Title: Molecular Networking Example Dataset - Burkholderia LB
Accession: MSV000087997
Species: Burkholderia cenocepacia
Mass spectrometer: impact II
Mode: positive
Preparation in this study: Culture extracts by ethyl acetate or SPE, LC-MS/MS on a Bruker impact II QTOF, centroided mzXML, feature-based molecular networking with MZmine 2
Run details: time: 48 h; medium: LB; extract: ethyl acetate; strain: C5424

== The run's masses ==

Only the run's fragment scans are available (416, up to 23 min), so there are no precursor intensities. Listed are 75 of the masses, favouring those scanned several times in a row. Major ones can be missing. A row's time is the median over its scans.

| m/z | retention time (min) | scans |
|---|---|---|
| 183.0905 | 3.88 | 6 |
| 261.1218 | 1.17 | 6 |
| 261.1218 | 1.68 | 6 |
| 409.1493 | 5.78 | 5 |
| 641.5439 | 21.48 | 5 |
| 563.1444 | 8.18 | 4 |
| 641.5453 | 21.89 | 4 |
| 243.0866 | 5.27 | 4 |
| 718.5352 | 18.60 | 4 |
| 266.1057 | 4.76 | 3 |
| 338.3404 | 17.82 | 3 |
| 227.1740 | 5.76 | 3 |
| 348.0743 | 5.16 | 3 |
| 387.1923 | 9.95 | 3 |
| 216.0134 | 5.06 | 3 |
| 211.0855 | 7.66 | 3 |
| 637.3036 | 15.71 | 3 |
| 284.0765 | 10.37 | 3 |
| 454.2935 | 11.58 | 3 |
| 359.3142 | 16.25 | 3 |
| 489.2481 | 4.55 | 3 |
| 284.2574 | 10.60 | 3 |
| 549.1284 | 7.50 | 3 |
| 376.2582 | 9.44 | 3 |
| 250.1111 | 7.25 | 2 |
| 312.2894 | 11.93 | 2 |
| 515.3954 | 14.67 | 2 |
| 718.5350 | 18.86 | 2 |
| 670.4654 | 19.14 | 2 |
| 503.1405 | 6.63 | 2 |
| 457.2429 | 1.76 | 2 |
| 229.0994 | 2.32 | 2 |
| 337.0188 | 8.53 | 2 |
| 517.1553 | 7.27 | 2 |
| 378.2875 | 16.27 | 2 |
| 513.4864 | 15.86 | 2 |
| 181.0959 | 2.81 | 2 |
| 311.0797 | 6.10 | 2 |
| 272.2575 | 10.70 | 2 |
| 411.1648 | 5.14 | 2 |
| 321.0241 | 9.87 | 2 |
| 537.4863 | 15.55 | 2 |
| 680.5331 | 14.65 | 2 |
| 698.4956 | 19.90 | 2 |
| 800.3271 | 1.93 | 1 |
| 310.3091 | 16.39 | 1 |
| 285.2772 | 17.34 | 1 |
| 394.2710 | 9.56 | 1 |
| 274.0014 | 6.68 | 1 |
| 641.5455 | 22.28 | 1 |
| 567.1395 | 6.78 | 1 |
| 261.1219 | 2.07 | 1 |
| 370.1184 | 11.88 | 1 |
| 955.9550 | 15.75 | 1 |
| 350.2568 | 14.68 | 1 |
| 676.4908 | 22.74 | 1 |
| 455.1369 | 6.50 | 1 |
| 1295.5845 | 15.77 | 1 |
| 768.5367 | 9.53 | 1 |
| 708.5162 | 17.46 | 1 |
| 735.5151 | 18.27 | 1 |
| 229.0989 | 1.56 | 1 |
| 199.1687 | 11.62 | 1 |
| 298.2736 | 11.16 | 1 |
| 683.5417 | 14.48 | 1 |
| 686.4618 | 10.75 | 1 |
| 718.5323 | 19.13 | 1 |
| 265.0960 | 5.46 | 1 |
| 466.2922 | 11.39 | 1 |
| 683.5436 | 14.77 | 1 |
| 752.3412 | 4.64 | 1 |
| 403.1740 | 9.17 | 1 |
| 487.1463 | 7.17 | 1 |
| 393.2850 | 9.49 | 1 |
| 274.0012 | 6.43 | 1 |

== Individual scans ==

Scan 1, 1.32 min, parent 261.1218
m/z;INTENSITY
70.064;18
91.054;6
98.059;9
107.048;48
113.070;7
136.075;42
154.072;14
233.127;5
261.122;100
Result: C14H16N2O3, seen as [M+H]+. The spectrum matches cyclo(tyrosyl-prolyl), O=C1C(Cc2ccc(O)cc2)N=C(O)C2CCCN12 (MSI level 2).
Assigned peaks: 261.122 = precursor | 233.127 = C13H17N2O2+ (loss of CO) | 154.072 = C7H10N2O2+• | 136.075 = C8H10NO+ tyrosine immonium | 113.070 = C5H9N2O+ | 107.048 = C7H7O+ hydroxybenzyl | 98.059 = C5H8NO+ | 70.064 = C4H8N+ pyrrolinium (proline/pyrrolidine immonium)

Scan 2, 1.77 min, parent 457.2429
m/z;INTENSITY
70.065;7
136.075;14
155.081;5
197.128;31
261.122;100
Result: Tentatively Mabetailiamide, CC(C)C1NC(=O)C2CCCN2C(=O)C(Cc2ccc(O)cc2)NC(=O)C2CCCN2C1=O or a related isomer (C24H32N4O5, [M+H]+). Likely class: Carboxylic acids and derivatives.
Assigned peaks: 261.122 = C14H17N2O3+ | 197.128 = C10H17N2O2+ | 155.081 = C7H11N2O2+ | 136.075 = C8H10NO+ | 70.065 = C4H8N+

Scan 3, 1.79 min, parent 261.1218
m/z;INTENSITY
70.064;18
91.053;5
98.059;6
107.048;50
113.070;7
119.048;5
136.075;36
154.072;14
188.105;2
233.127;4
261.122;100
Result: cyclo(tyrosyl-prolyl), C14H16N2O3, [M+H]+, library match (level 2). SMILES O=C1C(Cc2ccc(O)cc2)N=C(O)C2CCCN12.
Assigned peaks: 261.122 = precursor | 233.127 = C13H17N2O2+ (loss of CO) | 188.105 = C12H14NO+ (loss of C2H3NO2) | 154.072 = C7H10N2O2+• | 136.075 = C8H10NO+ tyrosine immonium | 119.048 = C8H7O+ | 113.070 = C5H9N2O+ | 107.048 = C7H7O+ hydroxybenzyl | 98.059 = C5H8NO+ | 91.053 = C7H7+ benzyl/tropylium | 70.064 = C4H8N+ pyrrolinium (proline/pyrrolidine immonium)

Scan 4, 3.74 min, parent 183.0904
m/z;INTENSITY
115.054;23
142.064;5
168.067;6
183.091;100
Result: Harman, Cc1nccc2c1[nH]c1ccccc12; C12H10N2, [M+H]+. No standard was run.
Chance of each structure for C12H10N2 [M+H]+: 0.92 Harman, Cc1nccc2c1[nH]c1ccccc12 | 0.08 other
Assigned peaks: 183.091 = precursor | 168.067 = C11H8N2+• | 142.064 = C10H8N+ (loss of C2H3N) | 115.054 = C9H7+ (loss of C3H4N2)

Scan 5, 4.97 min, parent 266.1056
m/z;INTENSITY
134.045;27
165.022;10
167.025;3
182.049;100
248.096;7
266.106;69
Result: [M+H]+ of C11H15N5OS, probably CSc1nc(NCC=C(C)CO)c2[nH]cnc2n1.
Chance of each structure for C11H15N5OS [M+H]+: 0.79 CSc1nc(NCC=C(C)CO)c2[nH]cnc2n1 | 0.21 other
Assigned peaks: 266.106 = precursor | 248.096 = C11H14N5S+ (loss of H2O) | 182.049 = C6H8N5S+ (loss of C5H8O) | 165.022 = C6H5N4S+ | 134.045 = C5H4N5+

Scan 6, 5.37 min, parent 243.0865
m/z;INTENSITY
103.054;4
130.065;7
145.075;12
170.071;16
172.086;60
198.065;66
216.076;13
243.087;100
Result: [M+H]+, C12H10N4O2, Cc1cc2nc3[nH]c(=O)[nH]c(=O)c3nc2cc1C, lumichrome [level 2] A positional isomer or stereoisomer could give the same spectrum.
Assigned peaks: 243.087 = precursor | 216.076 = C11H10N3O2+ (loss of HCN) | 198.065 = C11H8N3O+ (loss of CH3NO) | 172.086 = C10H10N3+ (loss of C2HNO2) | 170.071 = C10H8N3+ (loss of C2H3NO2) | 145.075 = C9H9N2+ (loss of C3H2N2O2) | 130.065 = C9H8N+ | 103.054 = C8H7+

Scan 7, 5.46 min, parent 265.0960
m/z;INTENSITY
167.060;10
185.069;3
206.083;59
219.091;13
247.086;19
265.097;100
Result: [M+H]+ of C16H12N2O2, probably Perlolyrine, OCc1ccc(-c2nccc3c2[nH]c2ccccc23)o1.
Chance of each structure for C16H12N2O2 [M+H]+: 0.72 Perlolyrine, OCc1ccc(-c2nccc3c2[nH]c2ccccc23)o1 | 0.28 other
Assigned peaks: 265.097 = precursor | 247.086 = C16H11N2O+ (loss of H2O) | 219.091 = C15H11N2+ (loss of CH2O2) | 206.083 = C14H10N2+• | 185.069 = C11H9N2O+ (loss of C5H4O) | 167.060 = C11H7N2+ (loss of C5H6O2)

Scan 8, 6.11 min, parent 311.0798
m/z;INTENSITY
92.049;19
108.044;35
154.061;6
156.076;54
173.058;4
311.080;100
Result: C12H14N4O4S, seen as [M+H]+. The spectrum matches Sulfadimethoxine, COc1cc(NS(=O)(=O)c2ccc(N)cc2)nc(OC)n1 (MSI level 2).
Assigned peaks: 311.080 = precursor | 156.076 = C6H10N3O2+ | 154.061 = C6H8N3O2+ | 108.044 = C6H6NO+ | 92.049 = C6H6N+

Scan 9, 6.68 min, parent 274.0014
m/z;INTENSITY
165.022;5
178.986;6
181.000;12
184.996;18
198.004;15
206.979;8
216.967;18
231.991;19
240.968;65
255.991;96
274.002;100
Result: Formula C10H11NO2S3, ion [M+H]+. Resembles 7-hydroxy-5,8-bis(methylsulanyl)-4H-1,4-benzothiazin-3-one (CSc1cc(O)c(SC)c2c1NC(=O)CS2) but not peak for peak; possibly an isomer.
Assigned peaks: 274.002 = precursor | 255.991 = C10H10NOS3+ (loss of H2O) | 240.968 = C9H7NOS3+• | 231.991 = C8H10NOS3+ (loss of C2H2O) | 216.967 = C7H7NOS3+• | 198.004 = C8H8NOS2+ (loss of C2H4OS) | 184.996 = C7H7NOS2+• | 181.000 = C8H7NS2+•

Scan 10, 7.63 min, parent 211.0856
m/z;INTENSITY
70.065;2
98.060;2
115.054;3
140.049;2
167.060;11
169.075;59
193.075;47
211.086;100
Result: 1-acetyl beta carboline, CC(=O)c1nccc2c1[nH]c1ccccc12; C13H10N2O, [M+H]+. No standard was run. Likely class: Harmala alkaloids.
Chance of each structure for C13H10N2O [M+H]+: 0.93 1-acetyl beta carboline, CC(=O)c1nccc2c1[nH]c1ccccc12 | 0.07 other
Assigned peaks: 211.086 = precursor | 193.075 = C13H9N2+ (loss of H2O) | 169.075 = C11H9N2+ (loss of C2H2O) | 167.060 = C11H7N2+ (loss of C2H4O) | 115.054 = C9H7+ (loss of C4H4N2O)

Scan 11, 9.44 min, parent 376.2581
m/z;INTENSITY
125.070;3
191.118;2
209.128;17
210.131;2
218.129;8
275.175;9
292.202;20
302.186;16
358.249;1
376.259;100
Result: Tentatively CC(C)(C)C(=O)Nc1cc(NC(=O)C(C)(C)C)cc(NC(=O)C(C)(C)C)c1 (C21H33N3O3, [M+H]+).
Chance of each structure for C21H33N3O3 [M+H]+: 0.69 CC(C)(C)C(=O)Nc1cc(NC(=O)C(C)(C)C)cc(NC(=O)C(C)(C)C)c1 | 0.31 other
Assigned peaks: 376.259 = precursor | 275.175 = C16H23N2O2+ | 218.129 = C12H16N3O+ | 209.128 = C11H17N2O2+ | 191.118 = C11H15N2O+ | 125.070 = C6H9N2O+

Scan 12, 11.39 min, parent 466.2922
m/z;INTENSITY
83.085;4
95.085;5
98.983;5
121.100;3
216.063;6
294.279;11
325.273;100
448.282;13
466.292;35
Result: LPE 17:1, C22H44NO7P, [M+H]+; lysophosphatidylethanolamine by its class-specific fragments.
Assigned peaks: 466.292 = precursor | 448.282 = C22H43NO6P+ (loss of H2O) | 325.273 = C20H37O3+ | 294.279 = C19H36NO+ | 98.983 = H4O4P+ | 95.085 = C7H11+ | 83.085 = C6H11+

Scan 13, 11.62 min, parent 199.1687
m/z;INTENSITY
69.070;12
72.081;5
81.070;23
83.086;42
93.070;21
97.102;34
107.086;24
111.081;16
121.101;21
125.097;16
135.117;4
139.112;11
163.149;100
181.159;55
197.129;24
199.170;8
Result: Tentatively 5-Dodecanolide, CCCCCCCC1CCCC(=O)O1 (C12H22O2, [M+H]+).

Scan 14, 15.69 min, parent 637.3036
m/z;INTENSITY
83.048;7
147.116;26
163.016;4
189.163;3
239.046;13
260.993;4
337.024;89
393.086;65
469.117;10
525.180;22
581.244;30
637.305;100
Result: Tentatively CC(C)(C)c1ccc(OP2(=O)OCC3(CO2)COP(=O)(Oc2ccc(C(C)(C)C)cc2C(C)(C)C)OC3)c(C(C)(C)C)c1 (C33H50O8P2, [M+H]+).
Chance of each structure for C33H50O8P2 [M+H]+: 0.64 CC(C)(C)c1ccc(OP2(=O)OCC3(CO2)COP(=O)(Oc2ccc(C(C)(C)C)cc2C(C)(C)C)OC3)c(C(C)(C)C)c1 | 0.36 other
Assigned peaks: 637.305 = precursor | 581.244 = C29H43O8P2+ (loss of C4H8) | 525.180 = C25H35O8P2+ | 469.117 = C21H27O8P2+ | 393.086 = C15H23O8P2+ | 147.116 = C11H15+ | 83.048 = C5H7O+

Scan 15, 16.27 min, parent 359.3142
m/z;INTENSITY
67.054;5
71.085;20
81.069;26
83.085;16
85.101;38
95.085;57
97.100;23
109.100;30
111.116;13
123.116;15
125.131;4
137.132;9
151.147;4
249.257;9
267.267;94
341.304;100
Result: Tentative: MG 18:0 (C21H42O4, [M+H]+).
Assigned peaks: 341.304 = C21H41O3+ (loss of H2O) | 267.267 = C18H35O+ (loss of C3H8O3) | 249.257 = C18H33+ | 151.147 = C11H19+ | 137.132 = C10H17+ | 125.131 = C9H17+ | 123.116 = C9H15+ | 111.116 = C8H15+ | 109.100 = C8H13+ | 97.100 = C7H13+ | 95.085 = C7H11+ | 85.101 = C6H13+ | 83.085 = C6H11+ | 81.069 = C6H9+ | 71.085 = C5H11+ | 67.054 = C5H7+

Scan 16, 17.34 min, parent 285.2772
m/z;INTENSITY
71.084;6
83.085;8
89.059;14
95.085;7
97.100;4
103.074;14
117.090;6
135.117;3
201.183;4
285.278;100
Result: Tentatively stearic acid, CCCCCCCCCCCCCCCCCC(=O)O or a related isomer (C18H36O2, [M+H]+). Likely class: Fatty Acyls.
Assigned peaks: 285.278 = precursor | 201.183 = C12H25O2+ (loss of C6H12) | 135.117 = C10H15+ | 117.090 = C6H13O2+ | 103.074 = C5H11O2+ | 97.100 = C7H13+ | 95.085 = C7H11+ | 83.085 = C6H11+ | 71.084 = C5H11+

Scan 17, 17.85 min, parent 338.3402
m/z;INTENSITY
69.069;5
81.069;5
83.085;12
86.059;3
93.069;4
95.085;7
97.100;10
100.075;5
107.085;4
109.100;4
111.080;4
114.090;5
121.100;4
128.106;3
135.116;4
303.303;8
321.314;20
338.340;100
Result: FA 22:1 amide, C22H43NO, [M+H]+ (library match).
Assigned peaks: 338.340 = precursor | 321.314 = C22H41O+ (loss of NH3) | 303.303 = C22H39+ (loss of H2O + NH3) | 135.116 = C10H15+ | 128.106 = C7H14NO+ | 121.100 = C9H13+ | 114.090 = C6H12NO+ | 111.080 = C7H11O+ | 109.100 = C8H13+ | 107.085 = C8H11+ | 100.075 = C5H10NO+ | 97.100 = C7H13+ | 95.085 = C7H11+ | 93.069 = C7H9+ | 86.059 = C4H8NO+ | 83.085 = C6H11+ | 81.069 = C6H9+ | 69.069 = C5H9+

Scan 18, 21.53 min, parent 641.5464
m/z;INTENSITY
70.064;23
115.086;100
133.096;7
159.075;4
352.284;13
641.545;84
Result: Ion C37H73N2O6+, likely [M+H]+ of C37H72N2O6; structure open.
Assigned peaks: 641.545 = precursor | 352.284 = C21H38NO3+ | 159.075 = C6H11N2O3+ | 133.096 = C5H13N2O2+ | 115.086 = C5H11N2O+ | 70.064 = C4H8N+

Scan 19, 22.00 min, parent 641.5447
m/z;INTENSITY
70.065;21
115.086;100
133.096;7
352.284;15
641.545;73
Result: Ion C37H73N2O6+, likely [M+H]+ of C37H72N2O6; structure open.
Assigned peaks: 641.545 = precursor | 352.284 = C21H38NO3+ | 133.096 = C5H13N2O2+ | 115.086 = C5H11N2O+ | 70.065 = C4H8N+

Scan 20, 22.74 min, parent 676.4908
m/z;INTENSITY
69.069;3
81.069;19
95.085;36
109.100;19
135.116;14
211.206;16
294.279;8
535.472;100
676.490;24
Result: [M+H]+ of PE 31:1, C36H70NO8P (rule-based lipid annotation).
Assigned peaks: 676.490 = precursor | 535.472 = C34H63O4+ | 294.279 = C19H36NO+ | 211.206 = C14H27O+ | 135.116 = C10H15+ | 109.100 = C8H13+ | 95.085 = C7H11+ | 81.069 = C6H9+

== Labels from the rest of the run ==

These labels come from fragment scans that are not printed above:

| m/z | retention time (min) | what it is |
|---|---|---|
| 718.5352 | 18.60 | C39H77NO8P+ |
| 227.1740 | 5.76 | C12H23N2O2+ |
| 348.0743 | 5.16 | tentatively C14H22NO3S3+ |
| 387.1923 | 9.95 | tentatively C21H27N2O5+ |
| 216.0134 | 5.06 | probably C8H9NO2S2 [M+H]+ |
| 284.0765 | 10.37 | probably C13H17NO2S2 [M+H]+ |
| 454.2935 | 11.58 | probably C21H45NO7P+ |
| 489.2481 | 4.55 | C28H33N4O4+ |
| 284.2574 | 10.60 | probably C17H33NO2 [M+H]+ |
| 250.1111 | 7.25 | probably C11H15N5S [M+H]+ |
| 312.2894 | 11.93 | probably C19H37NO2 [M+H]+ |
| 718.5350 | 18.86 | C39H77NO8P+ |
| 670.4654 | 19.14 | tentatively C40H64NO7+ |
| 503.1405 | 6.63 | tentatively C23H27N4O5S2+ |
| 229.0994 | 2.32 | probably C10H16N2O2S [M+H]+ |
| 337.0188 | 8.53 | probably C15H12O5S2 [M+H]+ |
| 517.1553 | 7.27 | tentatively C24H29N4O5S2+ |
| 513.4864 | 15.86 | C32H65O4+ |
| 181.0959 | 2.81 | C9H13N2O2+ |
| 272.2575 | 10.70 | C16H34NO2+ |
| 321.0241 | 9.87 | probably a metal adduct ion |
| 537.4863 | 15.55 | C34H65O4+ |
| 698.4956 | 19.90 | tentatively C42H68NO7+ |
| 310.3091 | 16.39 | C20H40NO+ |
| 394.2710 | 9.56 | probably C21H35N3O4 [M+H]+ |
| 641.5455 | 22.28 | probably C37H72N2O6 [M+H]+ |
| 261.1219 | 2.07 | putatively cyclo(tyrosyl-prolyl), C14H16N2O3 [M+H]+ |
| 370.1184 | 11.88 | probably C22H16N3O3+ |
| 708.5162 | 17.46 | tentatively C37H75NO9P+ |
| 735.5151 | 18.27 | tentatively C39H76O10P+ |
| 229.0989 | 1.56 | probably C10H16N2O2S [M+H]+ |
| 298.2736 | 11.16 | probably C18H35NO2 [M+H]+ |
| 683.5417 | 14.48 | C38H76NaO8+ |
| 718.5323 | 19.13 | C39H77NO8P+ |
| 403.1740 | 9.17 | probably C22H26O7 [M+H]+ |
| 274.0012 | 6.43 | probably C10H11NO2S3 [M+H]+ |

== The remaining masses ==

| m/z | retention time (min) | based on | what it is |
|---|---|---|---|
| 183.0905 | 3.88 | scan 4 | Harman, C12H10N2 [M+H]+ |
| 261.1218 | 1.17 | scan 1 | putatively cyclo(tyrosyl-prolyl), C14H16N2O3 [M+H]+ |
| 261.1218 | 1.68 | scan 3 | putatively cyclo(tyrosyl-prolyl), C14H16N2O3 [M+H]+ |
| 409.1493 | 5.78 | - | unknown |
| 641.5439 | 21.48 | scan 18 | probably C37H72N2O6 [M+H]+ |
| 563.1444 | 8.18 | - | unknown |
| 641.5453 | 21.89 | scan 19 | probably C37H72N2O6 [M+H]+ |
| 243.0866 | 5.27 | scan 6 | putatively lumichrome, C12H10N4O2 [M+H]+ |
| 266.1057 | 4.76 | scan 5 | likely CSc1nc(NCC=C(C)CO)c2[nH]cnc2n1, C11H15N5OS [M+H]+ |
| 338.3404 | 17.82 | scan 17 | putatively FA 22:1 amide, C22H43NO [M+H]+, usually a lab contaminant |
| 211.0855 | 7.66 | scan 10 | 1-acetyl beta carboline, C13H10N2O [M+H]+ |
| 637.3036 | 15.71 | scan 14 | tentatively CC(C)(C)c1ccc(OP2(=O)OCC3(CO2)COP(=O)(Oc2ccc(C(C)(C)C)cc2C(C)(C)C)OC3)c(C(C)(C)C)c1, C33H50O8P2 [M+H]+, usually a lab contaminant |
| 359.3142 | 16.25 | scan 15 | tentatively MG 18:0 or an isomer, C21H42O4 [M+H]+ |
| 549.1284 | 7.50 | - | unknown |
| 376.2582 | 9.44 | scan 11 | tentatively CC(C)(C)C(=O)Nc1cc(NC(=O)C(C)(C)C)cc(NC(=O)C(C)(C)C)c1, C21H33N3O3 [M+H]+, usually a lab contaminant |
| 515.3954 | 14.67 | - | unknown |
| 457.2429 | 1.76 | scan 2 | tentatively Mabetailiamide or an isomer, C24H32N4O5 [M+H]+ |
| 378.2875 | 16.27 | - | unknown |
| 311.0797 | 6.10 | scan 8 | putatively Sulfadimethoxine, C12H14N4O4S [M+H]+, often an added standard |
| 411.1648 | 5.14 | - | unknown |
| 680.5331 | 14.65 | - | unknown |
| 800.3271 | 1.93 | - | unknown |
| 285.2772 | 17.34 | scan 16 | tentatively stearic acid or an isomer, C18H36O2 [M+H]+ |
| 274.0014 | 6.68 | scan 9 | tentatively 7-hydroxy-5,8-bis(methylsulanyl)-4H-1,4-benzothiazin-3-one or an isomer, C10H11NO2S3 [M+H]+ |
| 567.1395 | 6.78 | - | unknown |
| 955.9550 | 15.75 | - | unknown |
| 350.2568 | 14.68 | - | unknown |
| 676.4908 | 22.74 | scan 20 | PE 31:1, C36H70NO8P [M+H]+ |
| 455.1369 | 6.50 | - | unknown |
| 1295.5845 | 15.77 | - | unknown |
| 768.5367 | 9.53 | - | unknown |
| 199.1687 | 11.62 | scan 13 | tentatively 5-Dodecanolide, C12H22O2 [M+H]+ |
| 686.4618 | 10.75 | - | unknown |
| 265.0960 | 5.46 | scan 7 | likely Perlolyrine, C16H12N2O2 [M+H]+ |
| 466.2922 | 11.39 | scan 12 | LPE 17:1, C22H44NO7P [M+H]+ |
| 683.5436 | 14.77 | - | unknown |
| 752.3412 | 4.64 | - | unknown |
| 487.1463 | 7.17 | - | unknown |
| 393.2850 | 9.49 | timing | probably [M+NH4]+ of the molecule that gives 376.2582 (C21H33N3O3), usually a lab contaminant |

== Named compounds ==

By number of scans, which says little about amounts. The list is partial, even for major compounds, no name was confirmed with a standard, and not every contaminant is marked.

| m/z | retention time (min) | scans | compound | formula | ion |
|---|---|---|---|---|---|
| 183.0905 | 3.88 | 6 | Harman | C12H10N2 | [M+H]+ |
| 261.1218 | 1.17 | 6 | putatively cyclo(tyrosyl-prolyl) | C14H16N2O3 | [M+H]+ |
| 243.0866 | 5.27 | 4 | putatively lumichrome | C12H10N4O2 | [M+H]+ |
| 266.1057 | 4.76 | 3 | likely CSc1nc(NCC=C(C)CO)c2[nH]cnc2n1 | C11H15N5OS | [M+H]+ |
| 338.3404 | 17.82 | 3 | putatively FA 22:1 amide, usually a lab contaminant | C22H43NO | [M+H]+ |
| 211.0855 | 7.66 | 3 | 1-acetyl beta carboline | C13H10N2O | [M+H]+ |
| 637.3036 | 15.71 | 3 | tentatively CC(C)(C)c1ccc(OP2(=O)OCC3(CO2)COP(=O)(Oc2ccc(C(C)(C)C)cc2C(C)(C)C)OC3)c(C(C)(C)C)c1, usually a lab contaminant | C33H50O8P2 | [M+H]+ |
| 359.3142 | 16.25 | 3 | tentatively MG 18:0 or an isomer | C21H42O4 | [M+H]+ |
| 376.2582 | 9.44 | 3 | tentatively CC(C)(C)C(=O)Nc1cc(NC(=O)C(C)(C)C)cc(NC(=O)C(C)(C)C)c1, usually a lab contaminant | C21H33N3O3 | [M+H]+ |
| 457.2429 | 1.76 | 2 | tentatively Mabetailiamide or an isomer | C24H32N4O5 | [M+H]+ |
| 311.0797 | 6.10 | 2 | putatively Sulfadimethoxine, often an added standard | C12H14N4O4S | [M+H]+ |
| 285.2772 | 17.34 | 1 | tentatively stearic acid or an isomer | C18H36O2 | [M+H]+ |
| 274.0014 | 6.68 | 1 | tentatively 7-hydroxy-5,8-bis(methylsulanyl)-4H-1,4-benzothiazin-3-one or an isomer | C10H11NO2S3 | [M+H]+ |
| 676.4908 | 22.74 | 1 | PE 31:1 | C36H70NO8P | [M+H]+ |
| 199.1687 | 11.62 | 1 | tentatively 5-Dodecanolide | C12H22O2 | [M+H]+ |
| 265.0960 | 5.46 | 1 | likely Perlolyrine | C16H12N2O2 | [M+H]+ |
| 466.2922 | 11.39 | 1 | LPE 17:1 | C22H44NO7P | [M+H]+ |